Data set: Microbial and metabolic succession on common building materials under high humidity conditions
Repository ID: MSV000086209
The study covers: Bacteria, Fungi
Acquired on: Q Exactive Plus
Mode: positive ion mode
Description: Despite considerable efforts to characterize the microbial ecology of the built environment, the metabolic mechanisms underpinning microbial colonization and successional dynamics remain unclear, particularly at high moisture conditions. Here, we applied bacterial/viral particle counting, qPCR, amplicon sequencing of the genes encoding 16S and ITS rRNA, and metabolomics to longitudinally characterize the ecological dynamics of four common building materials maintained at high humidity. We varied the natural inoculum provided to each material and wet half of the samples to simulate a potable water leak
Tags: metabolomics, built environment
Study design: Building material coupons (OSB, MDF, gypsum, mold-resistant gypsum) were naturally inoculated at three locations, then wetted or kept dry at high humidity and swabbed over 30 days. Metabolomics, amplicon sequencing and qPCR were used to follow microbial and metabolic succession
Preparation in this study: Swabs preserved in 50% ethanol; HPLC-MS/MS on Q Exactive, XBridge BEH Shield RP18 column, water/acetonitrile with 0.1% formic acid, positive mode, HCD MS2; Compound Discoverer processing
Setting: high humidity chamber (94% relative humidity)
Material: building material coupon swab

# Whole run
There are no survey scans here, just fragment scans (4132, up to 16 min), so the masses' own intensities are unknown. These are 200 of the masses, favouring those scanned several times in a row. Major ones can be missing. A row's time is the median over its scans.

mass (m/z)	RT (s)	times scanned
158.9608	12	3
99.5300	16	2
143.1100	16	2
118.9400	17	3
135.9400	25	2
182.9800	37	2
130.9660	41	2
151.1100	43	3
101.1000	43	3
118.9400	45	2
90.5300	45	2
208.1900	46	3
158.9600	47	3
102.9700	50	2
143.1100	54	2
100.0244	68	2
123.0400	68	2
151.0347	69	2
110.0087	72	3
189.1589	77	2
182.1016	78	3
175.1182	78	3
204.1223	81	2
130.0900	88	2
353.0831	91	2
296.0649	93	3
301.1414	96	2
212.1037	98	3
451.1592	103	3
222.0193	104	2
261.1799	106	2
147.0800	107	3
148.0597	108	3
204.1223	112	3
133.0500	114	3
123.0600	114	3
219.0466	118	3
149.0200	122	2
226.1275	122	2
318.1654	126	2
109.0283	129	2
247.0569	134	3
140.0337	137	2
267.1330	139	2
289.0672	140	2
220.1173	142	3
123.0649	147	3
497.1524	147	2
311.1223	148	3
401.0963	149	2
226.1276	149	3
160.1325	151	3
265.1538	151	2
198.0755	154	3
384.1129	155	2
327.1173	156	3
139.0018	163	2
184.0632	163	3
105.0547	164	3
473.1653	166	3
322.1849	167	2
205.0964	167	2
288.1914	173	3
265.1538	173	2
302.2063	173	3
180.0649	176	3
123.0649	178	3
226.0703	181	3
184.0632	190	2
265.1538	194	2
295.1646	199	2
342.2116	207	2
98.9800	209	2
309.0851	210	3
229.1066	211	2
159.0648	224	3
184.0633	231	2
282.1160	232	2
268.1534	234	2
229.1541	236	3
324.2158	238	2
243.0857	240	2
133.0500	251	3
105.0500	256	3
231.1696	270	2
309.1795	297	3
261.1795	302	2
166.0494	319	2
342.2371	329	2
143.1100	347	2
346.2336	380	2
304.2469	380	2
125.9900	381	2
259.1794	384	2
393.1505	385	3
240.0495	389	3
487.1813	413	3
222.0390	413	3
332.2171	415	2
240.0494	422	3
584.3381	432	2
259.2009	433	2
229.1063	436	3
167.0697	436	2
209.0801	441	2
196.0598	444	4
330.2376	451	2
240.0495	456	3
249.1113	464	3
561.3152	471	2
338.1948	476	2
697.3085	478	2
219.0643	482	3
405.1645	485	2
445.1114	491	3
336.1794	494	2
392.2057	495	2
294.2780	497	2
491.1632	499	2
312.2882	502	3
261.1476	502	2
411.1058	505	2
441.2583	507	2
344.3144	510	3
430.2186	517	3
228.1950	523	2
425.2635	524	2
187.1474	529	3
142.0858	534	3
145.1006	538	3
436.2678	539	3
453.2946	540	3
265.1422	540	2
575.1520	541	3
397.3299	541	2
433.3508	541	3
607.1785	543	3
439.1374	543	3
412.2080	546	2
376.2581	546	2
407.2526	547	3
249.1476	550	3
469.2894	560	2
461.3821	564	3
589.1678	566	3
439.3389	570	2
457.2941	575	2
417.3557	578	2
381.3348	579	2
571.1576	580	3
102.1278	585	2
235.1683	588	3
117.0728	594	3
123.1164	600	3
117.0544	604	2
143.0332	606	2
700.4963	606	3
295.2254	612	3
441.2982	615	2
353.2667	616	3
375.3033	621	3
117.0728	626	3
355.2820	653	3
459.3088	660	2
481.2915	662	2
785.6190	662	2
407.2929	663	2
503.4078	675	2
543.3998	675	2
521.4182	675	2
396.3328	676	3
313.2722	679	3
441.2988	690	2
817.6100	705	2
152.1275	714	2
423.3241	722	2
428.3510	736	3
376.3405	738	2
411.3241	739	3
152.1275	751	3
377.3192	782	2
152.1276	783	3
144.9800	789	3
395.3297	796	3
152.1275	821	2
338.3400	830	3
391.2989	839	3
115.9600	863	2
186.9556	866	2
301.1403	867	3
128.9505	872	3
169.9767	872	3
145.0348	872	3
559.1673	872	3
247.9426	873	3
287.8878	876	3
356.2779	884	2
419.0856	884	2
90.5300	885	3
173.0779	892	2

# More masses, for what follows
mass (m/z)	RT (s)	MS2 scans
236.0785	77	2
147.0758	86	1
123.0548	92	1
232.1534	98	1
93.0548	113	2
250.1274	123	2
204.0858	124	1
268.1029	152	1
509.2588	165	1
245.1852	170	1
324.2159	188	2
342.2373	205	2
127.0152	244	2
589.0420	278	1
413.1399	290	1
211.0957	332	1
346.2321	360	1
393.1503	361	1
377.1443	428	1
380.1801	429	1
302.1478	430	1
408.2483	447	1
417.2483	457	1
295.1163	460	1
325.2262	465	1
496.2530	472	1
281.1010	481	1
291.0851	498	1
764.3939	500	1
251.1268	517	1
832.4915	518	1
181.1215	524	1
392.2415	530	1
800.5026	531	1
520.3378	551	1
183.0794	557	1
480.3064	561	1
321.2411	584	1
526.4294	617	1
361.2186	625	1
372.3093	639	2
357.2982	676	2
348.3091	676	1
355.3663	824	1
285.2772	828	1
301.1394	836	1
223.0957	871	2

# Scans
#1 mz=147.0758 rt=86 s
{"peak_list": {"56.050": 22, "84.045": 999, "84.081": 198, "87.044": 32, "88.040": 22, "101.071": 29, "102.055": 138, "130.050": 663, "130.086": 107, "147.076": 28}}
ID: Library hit: Glutamine; C5H10N2O3; [M+H]+; N=C(O)CCC(N)C(=O)O. Stereochemistry is not determined.
Fragment ions:
- 56.050: C3H6N+ (C2H5NO3 lost)
- 84.045: C4H6NO+ (CH5NO2 lost)
- 101.071: C4H9N2O+ (CH2O2 lost)
- 102.055: C4H8NO2+ (CH3NO lost)
- 130.050: C5H8NO3+ (NH3 lost)
- 147.076: precursor

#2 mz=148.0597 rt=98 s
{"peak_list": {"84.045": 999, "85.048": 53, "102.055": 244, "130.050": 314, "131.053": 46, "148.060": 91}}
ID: [M+H]+, C5H9NO4, NC(CCC(=O)O)C(=O)O, glutamic acid [level 2].
Fragment ions:
- 84.045: C4H6NO+ (CH2O2 + H2O lost)
- 102.055: C4H8NO2+ (CH2O2 lost)
- 130.050: C5H8NO3+ (H2O lost)
- 148.060: precursor

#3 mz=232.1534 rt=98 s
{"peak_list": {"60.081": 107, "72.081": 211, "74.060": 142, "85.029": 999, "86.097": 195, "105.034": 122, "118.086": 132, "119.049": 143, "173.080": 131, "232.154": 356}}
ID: Fragments are those of a acylcarnitine. Mass fits CAR 4:0, C11H21NO4, as [M+H]+.
Fragment ions:
- 60.081: C3H10N+
- 72.081: C4H10N+
- 74.060: C3H8NO+
- 85.029: C4H5O2+
- 86.097: C5H12N+
- 105.034: C7H5O+
- 118.086: C5H12NO2+
- 119.049: C8H7O+
- 173.080: C8H13O4+ (C3H9N lost)
- 232.154: precursor

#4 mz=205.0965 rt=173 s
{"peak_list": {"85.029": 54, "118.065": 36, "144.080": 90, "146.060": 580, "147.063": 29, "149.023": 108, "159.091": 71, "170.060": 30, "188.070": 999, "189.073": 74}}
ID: Putatively Tryptophan (C11H12N2O2, [M+H]+): NC(Cc1c[nH]c2ccccc12)C(=O)O Could also be O=C(O)CNCc1c[nH]c2ccccc12.
Fragment ions:
- 118.065: C8H8N+ (C3H5NO2 lost)
- 144.080: C10H10N+ (CH3NO2 lost)
- 146.060: C9H8NO+ (C2H5NO lost)
- 159.091: C10H11N2+ (CH2O2 lost)
- 170.060: C11H8NO+ (H2O + NH3 lost)
- 188.070: C11H10NO2+ (NH3 lost)

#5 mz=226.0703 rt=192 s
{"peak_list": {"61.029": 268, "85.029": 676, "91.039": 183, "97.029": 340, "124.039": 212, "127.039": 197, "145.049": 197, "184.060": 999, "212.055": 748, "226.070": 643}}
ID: Tentatively dimethyl 4-methoxypyridine-2,6-dicarboxylate, COC(=O)c1cc(OC)cc(C(=O)OC)n1 or a related isomer (C10H11NO5, [M+H]+). (p = 0.50). Class: Pyridines and derivatives.
Fragment ions:
- 61.029: C2H5O2+
- 85.029: C4H5O2+
- 91.039: C3H7O3+
- 97.029: C5H5O2+
- 124.039: C6H6NO2+
- 127.039: C6H7O3+ (C4H5NO2 lost)
- 145.049: C6H9O4+ (C4H3NO lost)
- 184.060: C8H10NO4+ (C2H2O lost)
- 212.055: C9H10NO5+ (CH2 lost)
- 226.070: precursor
Candidates for C10H11NO5 [M+H]+, with the chance of each:
- dimethyl 4-methoxypyridine-2,6-dicarboxylate, COC(=O)c1cc(OC)cc(C(=O)OC)n1 0.32
- other 0.68

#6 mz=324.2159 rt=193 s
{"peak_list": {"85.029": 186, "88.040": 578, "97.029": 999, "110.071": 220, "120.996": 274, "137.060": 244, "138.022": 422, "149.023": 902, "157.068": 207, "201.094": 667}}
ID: Tentatively 3-(3,4-dihydroxyphenyl)-2-(nonylamino)propanoic acid, CCCCCCCCCNC(Cc1ccc(O)c(O)c1)C(=O)O or a related isomer (C18H29NO4, [M+H]+). (p = 0.59).
Fragment ions:
- 85.029: C4H5O2+
- 88.040: C3H6NO2+
- 97.029: C5H5O2+
- 137.060: C8H9O2+
- 149.023: C8H5O3+
Candidates, with the chance of each:
- 3-(3,4-dihydroxyphenyl)-2-(nonylamino)propanoic acid, CCCCCCCCCNC(Cc1ccc(O)c(O)c1)C(=O)O as [M+H]+ 0.25
- CCCCCCCC(C)NC(Cc1ccc(O)c(O)c1)C(=O)O as [M+H]+ 0.10
- Dipentyl phthalate, CCCCCOC(=O)c1ccccc1C(=O)OCCCCC as [M+NH4]+ 0.06
- other 0.59

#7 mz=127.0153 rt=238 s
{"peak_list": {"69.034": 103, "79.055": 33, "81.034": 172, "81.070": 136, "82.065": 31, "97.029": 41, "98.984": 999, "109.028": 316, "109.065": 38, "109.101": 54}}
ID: Likely Ethyl dihydrogen phosphate, CCOP(=O)(O)O (C2H7O4P, [M+H]+). (p = 0.75). Class: Organic phosphoric acids and derivatives.
Fragment ions:
- 98.984: H4O4P+ (C2H4 lost)
Candidates for C2H7O4P [M+H]+, with the chance of each:
- Ethyl dihydrogen phosphate, CCOP(=O)(O)O 0.75
- other 0.25

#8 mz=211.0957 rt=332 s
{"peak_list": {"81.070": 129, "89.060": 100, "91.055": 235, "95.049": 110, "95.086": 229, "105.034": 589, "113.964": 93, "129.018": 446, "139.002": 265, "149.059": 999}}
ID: Tentatively 2-(2-Hydroxyethoxy)ethyl benzoate, O=C(OCCOCCO)c1ccccc1 or a related isomer (C11H14O4, [M+H]+). (p = 0.51). Class: Benzene and substituted derivatives.
Fragment ions:
- 81.070: C6H9+
- 89.060: C4H9O2+
- 91.055: C7H7+
- 95.049: C6H7O+
- 95.086: C7H11+
- 105.034: C7H5O+
- 129.018: C5H5O4+ (C6H10 lost)
- 149.059: C9H9O2+ (C2H6O2 lost)
Candidates for C11H14O4 [M+H]+, with the chance of each:
- 2-(2-Hydroxyethoxy)ethyl benzoate, O=C(OCCOCCO)c1ccccc1 0.30
- other 0.70

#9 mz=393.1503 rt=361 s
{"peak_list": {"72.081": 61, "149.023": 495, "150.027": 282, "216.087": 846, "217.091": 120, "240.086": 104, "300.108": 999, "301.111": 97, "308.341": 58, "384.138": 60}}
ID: Tentatively COC(=O)NC(C(=O)OC)C(O)Cc1c(C)nc2n(C)c3nc[nH]c3c(=O)n12 (C16H20N6O6, [M+H]+). (p = 0.64).
Fragment ions:
- 72.081: C4H10N+
- 149.023: C8H5O3+
- 240.086: C11H14NO5+
- 300.108: C14H14N5O3+ (C2H7NO3 lost)
Candidates for C16H20N6O6 [M+H]+, with the chance of each:
- COC(=O)NC(C(=O)OC)C(O)Cc1c(C)nc2n(C)c3nc[nH]c3c(=O)n12 0.64
- other 0.36

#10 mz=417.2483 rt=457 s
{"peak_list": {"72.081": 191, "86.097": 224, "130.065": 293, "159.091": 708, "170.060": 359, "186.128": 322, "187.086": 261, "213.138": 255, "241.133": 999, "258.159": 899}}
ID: Tentatively CCC(C)C(NC(=O)C(NC(=O)C(N)Cc1c[nH]c2ccccc12)C(C)C)C(=O)O or a related isomer (C22H32N4O4, [M+H]+). (p = 0.52).
Fragment ions:
- 72.081: C4H10N+
- 86.097: C5H12N+
- 130.065: C9H8N+
- 159.091: C10H11N2+
- 170.060: C11H8NO+
- 186.128: C13H16N+
- 187.086: C11H11N2O+
- 213.138: C14H17N2+
- 241.133: C15H17N2O+
- 258.159: C15H20N3O+
Candidates for C22H32N4O4 [M+H]+, with the chance of each:
- CCC(C)C(NC(=O)C(NC(=O)C(N)Cc1c[nH]c2ccccc12)C(C)C)C(=O)O 0.37
- CC(C)CC(NC(=O)C(NC(=O)C(N)Cc1c[nH]c2ccccc12)C(C)C)C(=O)O 0.17
- other 0.46

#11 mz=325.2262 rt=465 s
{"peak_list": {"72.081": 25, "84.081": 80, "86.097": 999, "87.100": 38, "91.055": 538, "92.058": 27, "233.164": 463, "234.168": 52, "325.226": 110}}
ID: C21H29N2O, seen as [M]+. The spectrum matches Denatonium, CC[N+](CC)(CC(=O)Nc1c(C)cccc1C)Cc1ccccc1 (MSI level 2). A positional isomer or stereoisomer could give the same spectrum. Class: Organic acids and derivatives > Carboxylic acids and derivatives.
Fragment ions:
- 84.081: C5H10N+
- 86.097: C5H12N+
- 91.055: C7H7+ benzyl/tropylium
- 233.164: C14H21N2O+ (C7H8 lost)
- 325.226: precursor

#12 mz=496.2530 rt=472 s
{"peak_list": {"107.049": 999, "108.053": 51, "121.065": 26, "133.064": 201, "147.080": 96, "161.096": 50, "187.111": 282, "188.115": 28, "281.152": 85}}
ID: Tentatively OCC1OC(OC(CCc2ccc(O)cc2)CC(O)CCc2ccc(O)cc2)C(O)C(O)C1O or a related isomer (C25H34O9, [M+NH4]+). (p = 0.52).
Fragment ions:
- 107.049: C7H7O+
- 133.064: C9H9O+
- 147.080: C10H11O+
- 161.096: C11H13O+
- 187.111: C13H15O+

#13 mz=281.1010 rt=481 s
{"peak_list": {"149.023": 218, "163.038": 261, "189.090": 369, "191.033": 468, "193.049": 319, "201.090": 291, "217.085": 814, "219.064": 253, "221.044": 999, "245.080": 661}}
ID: Tentatively CC(O)CC(O)Cc1cc2cc(O)cc(O)c2c(=O)o1 (C14H16O6, [M+H]+). (p = 0.58). Class: Isocoumarins and derivatives.
Fragment ions:
- 149.023: C8H5O3+
- 163.038: C9H7O3+
- 189.090: C12H13O2+ (C2H4O4 lost)
- 191.033: C10H7O4+ (C4H10O2 lost)
- 193.049: C10H9O4+ (C4H8O2 lost)
- 201.090: C13H13O2+ (CH4O4 lost)
- 217.085: C13H13O3+ (CH2O2 + H2O lost)
- 219.064: C12H11O4+ (C2H6O2 lost)
- 221.044: C11H9O5+ (C3H8O lost)
- 245.080: C14H13O4+ (2 H2O lost)
Candidates for C14H16O6 [M+H]+, with the chance of each:
- CC(O)CC(O)Cc1cc2cc(O)cc(O)c2c(=O)o1 0.58
- other 0.42

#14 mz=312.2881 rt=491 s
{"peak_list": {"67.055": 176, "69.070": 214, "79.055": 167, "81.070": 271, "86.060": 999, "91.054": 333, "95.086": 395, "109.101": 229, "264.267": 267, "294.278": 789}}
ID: A weak lead: SPB 19:2;O2, C19H37NO2, [M+H]+. (p = 0.88).
Fragment ions:
- 67.055: C5H7+
- 69.070: C5H9+
- 79.055: C6H7+
- 81.070: C6H9+
- 86.060: C4H8NO+
- 91.054: C7H7+
- 95.086: C7H11+
- 109.101: C8H13+
- 264.267: C18H34N+ (CH4O2 lost)
- 294.278: C19H36NO+ (H2O lost)

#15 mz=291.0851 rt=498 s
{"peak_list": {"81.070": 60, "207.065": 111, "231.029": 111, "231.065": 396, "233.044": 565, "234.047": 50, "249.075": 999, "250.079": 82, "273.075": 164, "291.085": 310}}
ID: [M+H]+ of Fonsecin (C15H14O6); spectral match. COc1cc(O)cc2cc3c(c(O)c12)C(=O)CC(C)(O)O3. Compound class: Organoheterocyclic compounds > Naphthopyrans.
Fragment ions:
- 207.065: C11H11O4+ (C4H4O2 lost)
- 231.065: C13H11O4+ (C2H4O2 lost)
- 233.044: C12H9O5+ (C3H6O lost)
- 249.075: C13H13O5+ (C2H2O lost)
- 273.075: C15H13O5+ (H2O lost)
- 291.085: precursor

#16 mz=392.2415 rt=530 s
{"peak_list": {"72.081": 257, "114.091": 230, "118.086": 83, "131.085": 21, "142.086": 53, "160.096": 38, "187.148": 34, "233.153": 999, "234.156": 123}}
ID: Tentatively Berkedrimane A, CC(=O)NC(C(=O)OC1CCC(C)(C)C2CC=C3C(=O)OCC3C12C)C(C)C (C22H33NO5, [M+H]+). (p = 0.58).
Fragment ions:
- 72.081: C4H10N+
- 114.091: C6H12NO+
- 118.086: C5H12NO2+
- 142.086: C7H12NO2+
- 233.153: C15H21O2+
Candidates for C22H33NO5 [M+H]+, with the chance of each:
- Berkedrimane A, CC(=O)NC(C(=O)OC1CCC(C)(C)C2CC=C3C(=O)OCC3C12C)C(C)C 0.58
- other 0.42

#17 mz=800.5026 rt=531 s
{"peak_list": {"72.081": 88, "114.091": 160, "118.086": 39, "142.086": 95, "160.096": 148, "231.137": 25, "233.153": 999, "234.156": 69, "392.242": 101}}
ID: Appears at about the same time as scan 16, and the two masses fit one molecule, C22H33NO5, as [M+H]+ there and [2M+NH4]+ here. From this scan alone: Tentatively Purpuride, CC(=O)NC(C(=O)OC1CCC(C)(C)C2CCC3=C(COC3=O)C12C)C(C)C or a related isomer (C22H33NO5, [2M+NH4]+). Another ion of the same compound would help confirm this. (p = 0.53).
Fragment ions:
- 72.081: C4H10N+
- 114.091: C6H12NO+
- 142.086: C7H12NO2+
- 160.096: C7H14NO3+
- 233.153: C15H21O2+
- 392.242: C22H34NO5+

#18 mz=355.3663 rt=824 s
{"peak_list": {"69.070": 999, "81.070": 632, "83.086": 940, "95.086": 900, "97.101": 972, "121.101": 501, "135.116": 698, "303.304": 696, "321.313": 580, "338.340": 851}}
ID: A weak lead: FA 22:1 amide, C22H43NO, [M+NH4]+. (p = 0.60).
Fragment ions:
- 69.070: C5H9+
- 81.070: C6H9+
- 83.086: C6H11+
- 95.086: C7H11+
- 97.101: C7H13+
- 121.101: C9H13+
- 135.116: C10H15+
- 338.340: C22H44NO+ (NH3 lost)

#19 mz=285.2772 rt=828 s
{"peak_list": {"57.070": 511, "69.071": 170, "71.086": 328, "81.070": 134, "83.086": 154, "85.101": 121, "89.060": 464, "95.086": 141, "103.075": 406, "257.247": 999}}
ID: A weak lead: FA 16:0 ethyl ester, C18H36O2, [M+H]+. (p = 0.64).
Fragment ions:
- 57.070: C4H9+
- 69.071: C5H9+
- 71.086: C5H11+
- 81.070: C6H9+
- 83.086: C6H11+
- 85.101: C6H13+
- 95.086: C7H11+
- 103.075: C5H11O2+
- 257.247: C16H33O2+ (C2H4 lost)

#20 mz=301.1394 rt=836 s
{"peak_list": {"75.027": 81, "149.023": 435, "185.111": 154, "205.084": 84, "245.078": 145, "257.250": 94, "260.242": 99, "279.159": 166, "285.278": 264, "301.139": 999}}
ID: Tentatively Dibutyl phthalate, CCCCOC(=O)c1ccccc1C(=O)OCCCC or a related isomer (C16H22O4, [M+Na]+).

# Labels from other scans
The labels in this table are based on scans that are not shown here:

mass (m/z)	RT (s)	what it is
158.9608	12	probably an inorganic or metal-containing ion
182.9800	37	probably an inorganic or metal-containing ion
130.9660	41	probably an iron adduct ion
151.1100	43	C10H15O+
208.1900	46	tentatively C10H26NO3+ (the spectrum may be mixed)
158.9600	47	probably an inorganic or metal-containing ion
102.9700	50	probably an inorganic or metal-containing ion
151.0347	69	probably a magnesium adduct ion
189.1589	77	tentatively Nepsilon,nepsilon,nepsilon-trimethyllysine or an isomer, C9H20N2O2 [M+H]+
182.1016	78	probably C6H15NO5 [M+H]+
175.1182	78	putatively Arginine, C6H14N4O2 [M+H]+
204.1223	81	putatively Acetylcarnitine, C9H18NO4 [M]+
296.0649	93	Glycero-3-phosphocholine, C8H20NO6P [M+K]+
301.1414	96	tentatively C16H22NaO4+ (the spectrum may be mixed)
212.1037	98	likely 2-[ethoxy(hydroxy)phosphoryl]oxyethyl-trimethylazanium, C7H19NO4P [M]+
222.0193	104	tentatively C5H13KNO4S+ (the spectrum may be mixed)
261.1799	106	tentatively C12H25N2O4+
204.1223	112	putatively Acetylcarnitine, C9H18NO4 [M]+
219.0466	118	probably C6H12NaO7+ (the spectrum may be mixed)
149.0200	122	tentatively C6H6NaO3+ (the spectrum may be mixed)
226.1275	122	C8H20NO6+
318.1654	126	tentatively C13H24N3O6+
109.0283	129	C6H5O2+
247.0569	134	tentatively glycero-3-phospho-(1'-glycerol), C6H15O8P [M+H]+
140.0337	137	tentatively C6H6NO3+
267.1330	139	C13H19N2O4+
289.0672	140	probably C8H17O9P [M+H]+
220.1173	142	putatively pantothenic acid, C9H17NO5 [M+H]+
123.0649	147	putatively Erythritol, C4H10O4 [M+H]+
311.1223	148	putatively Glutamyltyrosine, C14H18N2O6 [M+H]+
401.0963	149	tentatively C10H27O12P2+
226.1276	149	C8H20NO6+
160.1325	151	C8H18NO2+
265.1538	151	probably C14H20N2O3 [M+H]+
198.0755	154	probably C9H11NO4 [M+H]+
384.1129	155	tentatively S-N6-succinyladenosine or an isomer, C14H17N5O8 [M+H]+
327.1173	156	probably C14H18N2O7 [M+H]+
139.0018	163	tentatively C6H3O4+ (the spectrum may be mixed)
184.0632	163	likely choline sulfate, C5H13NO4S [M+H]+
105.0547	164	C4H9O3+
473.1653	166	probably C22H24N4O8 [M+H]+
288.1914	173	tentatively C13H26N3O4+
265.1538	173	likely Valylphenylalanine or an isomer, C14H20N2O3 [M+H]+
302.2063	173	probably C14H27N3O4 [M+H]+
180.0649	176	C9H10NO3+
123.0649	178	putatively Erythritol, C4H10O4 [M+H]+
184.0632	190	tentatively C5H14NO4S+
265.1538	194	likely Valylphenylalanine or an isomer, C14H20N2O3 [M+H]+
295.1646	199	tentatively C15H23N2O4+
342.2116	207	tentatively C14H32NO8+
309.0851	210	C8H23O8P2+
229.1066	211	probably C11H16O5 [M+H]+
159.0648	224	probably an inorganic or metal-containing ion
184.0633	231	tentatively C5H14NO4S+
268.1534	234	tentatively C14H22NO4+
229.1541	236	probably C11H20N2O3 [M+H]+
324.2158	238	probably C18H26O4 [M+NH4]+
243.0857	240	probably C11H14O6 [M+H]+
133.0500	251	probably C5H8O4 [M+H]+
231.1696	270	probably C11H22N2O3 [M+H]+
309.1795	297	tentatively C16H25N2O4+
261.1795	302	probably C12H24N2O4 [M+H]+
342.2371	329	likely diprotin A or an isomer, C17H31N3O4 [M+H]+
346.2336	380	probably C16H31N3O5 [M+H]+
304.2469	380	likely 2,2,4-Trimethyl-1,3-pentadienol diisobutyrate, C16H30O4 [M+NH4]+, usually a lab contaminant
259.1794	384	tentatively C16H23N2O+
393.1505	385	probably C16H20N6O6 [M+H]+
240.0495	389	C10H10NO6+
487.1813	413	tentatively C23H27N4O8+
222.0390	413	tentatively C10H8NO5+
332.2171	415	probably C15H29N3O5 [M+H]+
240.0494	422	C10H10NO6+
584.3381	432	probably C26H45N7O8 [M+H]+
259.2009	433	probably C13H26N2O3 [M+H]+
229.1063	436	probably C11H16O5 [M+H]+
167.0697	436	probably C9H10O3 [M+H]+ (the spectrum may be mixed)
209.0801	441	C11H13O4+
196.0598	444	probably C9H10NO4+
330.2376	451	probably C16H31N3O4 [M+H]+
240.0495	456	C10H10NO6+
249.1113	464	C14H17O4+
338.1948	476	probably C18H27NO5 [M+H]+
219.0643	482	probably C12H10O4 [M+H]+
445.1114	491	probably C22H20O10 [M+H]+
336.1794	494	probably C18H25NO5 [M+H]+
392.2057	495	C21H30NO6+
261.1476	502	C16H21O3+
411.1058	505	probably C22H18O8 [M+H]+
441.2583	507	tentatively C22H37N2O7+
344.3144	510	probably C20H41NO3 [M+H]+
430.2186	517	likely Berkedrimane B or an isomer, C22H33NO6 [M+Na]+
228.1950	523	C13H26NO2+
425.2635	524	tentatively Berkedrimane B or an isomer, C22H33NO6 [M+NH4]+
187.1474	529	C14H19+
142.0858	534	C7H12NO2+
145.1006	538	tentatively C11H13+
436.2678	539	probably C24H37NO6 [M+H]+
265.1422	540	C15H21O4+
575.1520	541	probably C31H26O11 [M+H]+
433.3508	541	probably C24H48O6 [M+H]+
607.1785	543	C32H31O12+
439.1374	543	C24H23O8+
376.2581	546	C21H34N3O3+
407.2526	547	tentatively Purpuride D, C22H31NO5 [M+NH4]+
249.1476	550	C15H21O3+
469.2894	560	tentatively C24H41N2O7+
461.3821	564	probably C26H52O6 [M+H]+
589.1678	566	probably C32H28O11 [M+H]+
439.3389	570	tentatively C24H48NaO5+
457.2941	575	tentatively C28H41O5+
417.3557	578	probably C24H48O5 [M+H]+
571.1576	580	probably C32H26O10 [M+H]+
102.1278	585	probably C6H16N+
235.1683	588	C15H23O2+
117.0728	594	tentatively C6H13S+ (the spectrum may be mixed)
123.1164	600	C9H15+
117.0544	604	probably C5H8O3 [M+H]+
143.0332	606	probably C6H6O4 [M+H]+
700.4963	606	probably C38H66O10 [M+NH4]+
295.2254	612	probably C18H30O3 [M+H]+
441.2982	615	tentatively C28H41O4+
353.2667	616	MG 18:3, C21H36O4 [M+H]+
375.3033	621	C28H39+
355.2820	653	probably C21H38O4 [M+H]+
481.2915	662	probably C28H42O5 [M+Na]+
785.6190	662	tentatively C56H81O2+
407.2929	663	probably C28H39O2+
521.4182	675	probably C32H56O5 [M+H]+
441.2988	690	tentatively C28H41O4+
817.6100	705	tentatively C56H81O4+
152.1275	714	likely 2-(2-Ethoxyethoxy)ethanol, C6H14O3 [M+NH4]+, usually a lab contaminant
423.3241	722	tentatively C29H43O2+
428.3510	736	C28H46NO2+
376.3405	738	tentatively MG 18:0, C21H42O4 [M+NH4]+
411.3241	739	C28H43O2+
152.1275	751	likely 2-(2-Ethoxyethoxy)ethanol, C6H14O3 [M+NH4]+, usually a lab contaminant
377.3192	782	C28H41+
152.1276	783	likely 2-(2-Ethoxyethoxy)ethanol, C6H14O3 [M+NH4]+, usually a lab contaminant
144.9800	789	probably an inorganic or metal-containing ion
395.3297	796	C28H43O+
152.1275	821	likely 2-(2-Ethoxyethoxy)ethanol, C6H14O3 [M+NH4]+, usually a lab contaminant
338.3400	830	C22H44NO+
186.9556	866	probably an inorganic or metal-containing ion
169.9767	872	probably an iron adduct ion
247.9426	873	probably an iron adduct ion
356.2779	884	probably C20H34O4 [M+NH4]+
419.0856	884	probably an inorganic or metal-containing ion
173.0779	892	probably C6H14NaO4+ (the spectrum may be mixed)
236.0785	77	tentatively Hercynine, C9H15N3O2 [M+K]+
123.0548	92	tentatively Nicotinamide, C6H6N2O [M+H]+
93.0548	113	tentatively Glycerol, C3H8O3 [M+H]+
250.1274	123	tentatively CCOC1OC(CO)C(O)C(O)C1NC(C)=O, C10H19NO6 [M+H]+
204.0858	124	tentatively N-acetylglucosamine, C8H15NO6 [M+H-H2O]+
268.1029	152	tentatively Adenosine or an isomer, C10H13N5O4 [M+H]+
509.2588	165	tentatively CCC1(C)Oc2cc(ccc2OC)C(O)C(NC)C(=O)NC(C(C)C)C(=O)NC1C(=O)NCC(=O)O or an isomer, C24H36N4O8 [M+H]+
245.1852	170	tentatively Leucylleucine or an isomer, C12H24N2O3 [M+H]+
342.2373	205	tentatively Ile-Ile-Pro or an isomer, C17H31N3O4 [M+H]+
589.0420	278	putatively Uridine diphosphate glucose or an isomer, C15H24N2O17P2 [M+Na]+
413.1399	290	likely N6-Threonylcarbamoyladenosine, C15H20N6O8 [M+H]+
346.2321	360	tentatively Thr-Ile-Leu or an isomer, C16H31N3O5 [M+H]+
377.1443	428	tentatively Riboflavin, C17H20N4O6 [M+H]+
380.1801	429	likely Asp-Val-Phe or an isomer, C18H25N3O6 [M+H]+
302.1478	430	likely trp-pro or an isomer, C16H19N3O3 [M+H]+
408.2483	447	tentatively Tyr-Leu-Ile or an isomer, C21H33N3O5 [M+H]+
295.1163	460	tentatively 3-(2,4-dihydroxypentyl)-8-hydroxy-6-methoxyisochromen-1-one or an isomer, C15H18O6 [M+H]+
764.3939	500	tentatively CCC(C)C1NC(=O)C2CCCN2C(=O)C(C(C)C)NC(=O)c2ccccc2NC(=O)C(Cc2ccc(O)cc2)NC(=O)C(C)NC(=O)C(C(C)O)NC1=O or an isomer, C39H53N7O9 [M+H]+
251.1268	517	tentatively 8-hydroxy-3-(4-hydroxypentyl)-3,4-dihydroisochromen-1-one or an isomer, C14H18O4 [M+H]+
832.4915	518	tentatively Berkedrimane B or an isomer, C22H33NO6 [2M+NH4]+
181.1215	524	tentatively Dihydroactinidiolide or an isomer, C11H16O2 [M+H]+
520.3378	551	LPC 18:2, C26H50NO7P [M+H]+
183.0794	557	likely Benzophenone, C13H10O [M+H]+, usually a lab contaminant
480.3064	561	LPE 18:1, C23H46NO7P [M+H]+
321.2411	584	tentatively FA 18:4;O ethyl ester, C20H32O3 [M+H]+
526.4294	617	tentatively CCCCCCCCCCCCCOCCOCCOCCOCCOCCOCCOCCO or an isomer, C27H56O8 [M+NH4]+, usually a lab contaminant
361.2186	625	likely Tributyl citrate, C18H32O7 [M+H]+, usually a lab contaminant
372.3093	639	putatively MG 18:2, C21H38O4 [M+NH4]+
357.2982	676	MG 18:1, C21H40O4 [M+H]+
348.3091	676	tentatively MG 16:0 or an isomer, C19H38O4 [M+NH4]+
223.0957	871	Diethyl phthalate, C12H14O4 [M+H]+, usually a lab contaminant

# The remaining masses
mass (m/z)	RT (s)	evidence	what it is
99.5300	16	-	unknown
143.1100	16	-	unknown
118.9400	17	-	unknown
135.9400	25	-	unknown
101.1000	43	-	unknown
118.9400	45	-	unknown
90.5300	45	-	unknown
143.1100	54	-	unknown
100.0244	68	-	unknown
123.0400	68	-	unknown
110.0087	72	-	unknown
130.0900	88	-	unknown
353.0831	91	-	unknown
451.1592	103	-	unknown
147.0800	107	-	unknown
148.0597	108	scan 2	putatively glutamic acid, C5H9NO4 [M+H]+
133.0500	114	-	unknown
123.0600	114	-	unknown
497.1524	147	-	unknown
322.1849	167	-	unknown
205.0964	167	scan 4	putatively Tryptophan or an isomer, C11H12N2O2 [M+H]+
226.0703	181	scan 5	tentatively dimethyl 4-methoxypyridine-2,6-dicarboxylate or an isomer, C10H11NO5 [M+H]+
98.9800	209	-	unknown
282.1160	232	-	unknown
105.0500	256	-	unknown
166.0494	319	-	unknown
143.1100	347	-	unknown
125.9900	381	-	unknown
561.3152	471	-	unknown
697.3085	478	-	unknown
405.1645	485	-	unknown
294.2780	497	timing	probably [M+H-H2O]+ of the molecule that gives 312.2882 (tentatively SPB 19:2;O2)
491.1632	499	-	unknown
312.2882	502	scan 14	tentatively SPB 19:2;O2, C19H37NO2 [M+H]+
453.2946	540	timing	probably [M+NH4]+ of the molecule that gives 436.2678 (C24H37NO6)
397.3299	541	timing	probably [M+H-2H2O]+ of the molecule that gives 433.3508 (C24H48O6)
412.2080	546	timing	probably [M+Na]+ of the molecule that gives 407.2526 (tentatively Purpuride D)
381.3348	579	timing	probably [M+H-2H2O]+ of the molecule that gives 417.3557 (C24H48O5)
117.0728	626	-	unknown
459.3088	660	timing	probably [M+H]+ of the molecule that gives 481.2915 (C28H42O5)
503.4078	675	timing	probably [M+H-H2O]+ of the molecule that gives 521.4182 (C32H56O5)
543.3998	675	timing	probably [M+Na]+ of the molecule that gives 521.4182 (C32H56O5)
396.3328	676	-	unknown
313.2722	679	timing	probably [M+H-H2O]+ of the molecule that gives 348.3091 (tentatively MG 16:0 or an isomer)
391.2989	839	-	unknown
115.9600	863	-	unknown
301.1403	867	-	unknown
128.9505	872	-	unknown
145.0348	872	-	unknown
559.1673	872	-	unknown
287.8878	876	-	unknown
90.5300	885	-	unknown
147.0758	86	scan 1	putatively Glutamine, C5H10N2O3 [M+H]+
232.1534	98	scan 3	CAR 4:0, C11H21NO4 [M+H]+
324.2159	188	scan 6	tentatively 3-(3,4-dihydroxyphenyl)-2-(nonylamino)propanoic acid or an isomer, C18H29NO4 [M+H]+
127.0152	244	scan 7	likely Ethyl dihydrogen phosphate, C2H7O4P [M+H]+
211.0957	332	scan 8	tentatively 2-(2-Hydroxyethoxy)ethyl benzoate or an isomer, C11H14O4 [M+H]+, usually a lab contaminant
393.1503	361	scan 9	tentatively COC(=O)NC(C(=O)OC)C(O)Cc1c(C)nc2n(C)c3nc[nH]c3c(=O)n12, C16H20N6O6 [M+H]+
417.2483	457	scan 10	tentatively CCC(C)C(NC(=O)C(NC(=O)C(N)Cc1c[nH]c2ccccc12)C(C)C)C(=O)O or an isomer, C22H32N4O4 [M+H]+
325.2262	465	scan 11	putatively Denatonium, C21H29N2O [M]+, usually a lab contaminant
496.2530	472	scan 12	tentatively OCC1OC(OC(CCc2ccc(O)cc2)CC(O)CCc2ccc(O)cc2)C(O)C(O)C1O or an isomer, C25H34O9 [M+NH4]+
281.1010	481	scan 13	tentatively CC(O)CC(O)Cc1cc2cc(O)cc(O)c2c(=O)o1, C14H16O6 [M+H]+
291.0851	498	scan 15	putatively Fonsecin, C15H14O6 [M+H]+
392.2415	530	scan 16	tentatively Berkedrimane A, C22H33NO5 [M+H]+
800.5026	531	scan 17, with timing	tentatively Purpuride or an isomer, C22H33NO5 [2M+NH4]+, though it may just be [2M+NH4]+ of the molecule that gives 392.2415 (tentatively Berkedrimane A)
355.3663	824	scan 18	tentatively FA 22:1 amide, C22H43NO [M+NH4]+, usually a lab contaminant
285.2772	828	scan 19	tentatively FA 16:0 ethyl ester, C18H36O2 [M+H]+
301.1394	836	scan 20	tentatively Dibutyl phthalate or an isomer, C16H22O4 [M+Na]+, usually a lab contaminant

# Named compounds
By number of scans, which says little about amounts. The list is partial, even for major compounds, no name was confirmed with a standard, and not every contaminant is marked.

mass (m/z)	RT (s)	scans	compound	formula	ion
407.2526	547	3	tentatively Purpuride D	C22H31NO5	[M+NH4]+
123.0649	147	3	putatively Erythritol	C4H10O4	[M+H]+
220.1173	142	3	putatively pantothenic acid	C9H17NO5	[M+H]+
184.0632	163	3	likely choline sulfate	C5H13NO4S	[M+H]+
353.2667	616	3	MG 18:3	C21H36O4	[M+H]+
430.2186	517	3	likely Berkedrimane B or an isomer	C22H33NO6	[M+Na]+
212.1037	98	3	likely 2-[ethoxy(hydroxy)phosphoryl]oxyethyl-trimethylazanium	C7H19NO4P	[M]+
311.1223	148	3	putatively Glutamyltyrosine	C14H18N2O6	[M+H]+
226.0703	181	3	tentatively dimethyl 4-methoxypyridine-2,6-dicarboxylate or an isomer	C10H11NO5	[M+H]+
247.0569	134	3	tentatively glycero-3-phospho-(1'-glycerol)	C6H15O8P	[M+H]+
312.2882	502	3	tentatively SPB 19:2;O2	C19H37NO2	[M+H]+
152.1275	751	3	likely 2-(2-Ethoxyethoxy)ethanol, usually a lab contaminant	C6H14O3	[M+NH4]+
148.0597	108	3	putatively glutamic acid	C5H9NO4	[M+H]+
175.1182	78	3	putatively Arginine	C6H14N4O2	[M+H]+
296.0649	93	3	Glycero-3-phosphocholine	C8H20NO6P	[M+K]+
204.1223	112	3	putatively Acetylcarnitine	C9H18NO4	[M]+
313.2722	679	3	tentatively MG 16:0 or an isomer	C19H38O4	probably [M+H-H2O]+
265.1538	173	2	likely Valylphenylalanine or an isomer	C14H20N2O3	[M+H]+
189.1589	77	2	tentatively Nepsilon,nepsilon,nepsilon-trimethyllysine or an isomer	C9H20N2O2	[M+H]+
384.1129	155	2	tentatively S-N6-succinyladenosine or an isomer	C14H17N5O8	[M+H]+
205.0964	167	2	putatively Tryptophan or an isomer	C11H12N2O2	[M+H]+
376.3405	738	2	tentatively MG 18:0	C21H42O4	[M+NH4]+
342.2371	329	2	likely diprotin A or an isomer	C17H31N3O4	[M+H]+
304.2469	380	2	likely 2,2,4-Trimethyl-1,3-pentadienol diisobutyrate, usually a lab contaminant	C16H30O4	[M+NH4]+
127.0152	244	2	likely Ethyl dihydrogen phosphate	C2H7O4P	[M+H]+
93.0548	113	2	tentatively Glycerol	C3H8O3	[M+H]+
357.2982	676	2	MG 18:1	C21H40O4	[M+H]+
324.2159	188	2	tentatively 3-(3,4-dihydroxyphenyl)-2-(nonylamino)propanoic acid or an isomer	C18H29NO4	[M+H]+
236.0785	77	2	tentatively Hercynine	C9H15N3O2	[M+K]+
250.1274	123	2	tentatively CCOC1OC(CO)C(O)C(O)C1NC(C)=O	C10H19NO6	[M+H]+
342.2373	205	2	tentatively Ile-Ile-Pro or an isomer	C17H31N3O4	[M+H]+
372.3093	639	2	putatively MG 18:2	C21H38O4	[M+NH4]+
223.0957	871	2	Diethyl phthalate, usually a lab contaminant	C12H14O4	[M+H]+
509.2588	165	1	tentatively CCC1(C)Oc2cc(ccc2OC)C(O)C(NC)C(=O)NC(C(C)C)C(=O)NC1C(=O)NCC(=O)O or an isomer	C24H36N4O8	[M+H]+
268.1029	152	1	tentatively Adenosine or an isomer	C10H13N5O4	[M+H]+
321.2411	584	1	tentatively FA 18:4;O ethyl ester	C20H32O3	[M+H]+
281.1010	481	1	tentatively CC(O)CC(O)Cc1cc2cc(O)cc(O)c2c(=O)o1	C14H16O6	[M+H]+
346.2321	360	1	tentatively Thr-Ile-Leu or an isomer	C16H31N3O5	[M+H]+
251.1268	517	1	tentatively 8-hydroxy-3-(4-hydroxypentyl)-3,4-dihydroisochromen-1-one or an isomer	C14H18O4	[M+H]+
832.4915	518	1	tentatively Berkedrimane B or an isomer	C22H33NO6	[2M+NH4]+
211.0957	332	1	tentatively 2-(2-Hydroxyethoxy)ethyl benzoate or an isomer, usually a lab contaminant	C11H14O4	[M+H]+
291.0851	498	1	putatively Fonsecin	C15H14O6	[M+H]+
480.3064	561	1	LPE 18:1	C23H46NO7P	[M+H]+
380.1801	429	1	likely Asp-Val-Phe or an isomer	C18H25N3O6	[M+H]+
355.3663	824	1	tentatively FA 22:1 amide, usually a lab contaminant	C22H43NO	[M+NH4]+
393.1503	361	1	tentatively COC(=O)NC(C(=O)OC)C(O)Cc1c(C)nc2n(C)c3nc[nH]c3c(=O)n12	C16H20N6O6	[M+H]+
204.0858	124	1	tentatively N-acetylglucosamine	C8H15NO6	[M+H-H2O]+
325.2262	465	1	putatively Denatonium, usually a lab contaminant	C21H29N2O	[M]+
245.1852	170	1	tentatively Leucylleucine or an isomer	C12H24N2O3	[M+H]+
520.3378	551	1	LPC 18:2	C26H50NO7P	[M+H]+
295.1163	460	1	tentatively 3-(2,4-dihydroxypentyl)-8-hydroxy-6-methoxyisochromen-1-one or an isomer	C15H18O6	[M+H]+
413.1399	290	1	likely N6-Threonylcarbamoyladenosine	C15H20N6O8	[M+H]+
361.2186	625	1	likely Tributyl citrate, usually a lab contaminant	C18H32O7	[M+H]+
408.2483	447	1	tentatively Tyr-Leu-Ile or an isomer	C21H33N3O5	[M+H]+
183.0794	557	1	likely Benzophenone, usually a lab contaminant	C13H10O	[M+H]+
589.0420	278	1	putatively Uridine diphosphate glucose or an isomer	C15H24N2O17P2	[M+Na]+
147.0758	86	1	putatively Glutamine	C5H10N2O3	[M+H]+
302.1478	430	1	likely trp-pro or an isomer	C16H19N3O3	[M+H]+
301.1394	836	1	tentatively Dibutyl phthalate or an isomer, usually a lab contaminant	C16H22O4	[M+Na]+
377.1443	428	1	tentatively Riboflavin	C17H20N4O6	[M+H]+
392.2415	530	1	tentatively Berkedrimane A	C22H33NO5	[M+H]+
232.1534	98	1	CAR 4:0	C11H21NO4	[M+H]+
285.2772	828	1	tentatively FA 16:0 ethyl ester	C18H36O2	[M+H]+
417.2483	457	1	tentatively CCC(C)C(NC(=O)C(NC(=O)C(N)Cc1c[nH]c2ccccc12)C(C)C)C(=O)O or an isomer	C22H32N4O4	[M+H]+
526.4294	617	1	tentatively CCCCCCCCCCCCCOCCOCCOCCOCCOCCOCCOCCO or an isomer, usually a lab contaminant	C27H56O8	[M+NH4]+
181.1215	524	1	tentatively Dihydroactinidiolide or an isomer	C11H16O2	[M+H]+
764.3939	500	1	tentatively CCC(C)C1NC(=O)C2CCCN2C(=O)C(C(C)C)NC(=O)c2ccccc2NC(=O)C(Cc2ccc(O)cc2)NC(=O)C(C)NC(=O)C(C(C)O)NC1=O or an isomer	C39H53N7O9	[M+H]+
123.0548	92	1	tentatively Nicotinamide	C6H6N2O	[M+H]+
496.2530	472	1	tentatively OCC1OC(OC(CCc2ccc(O)cc2)CC(O)CCc2ccc(O)cc2)C(O)C(O)C1O or an isomer	C25H34O9	[M+NH4]+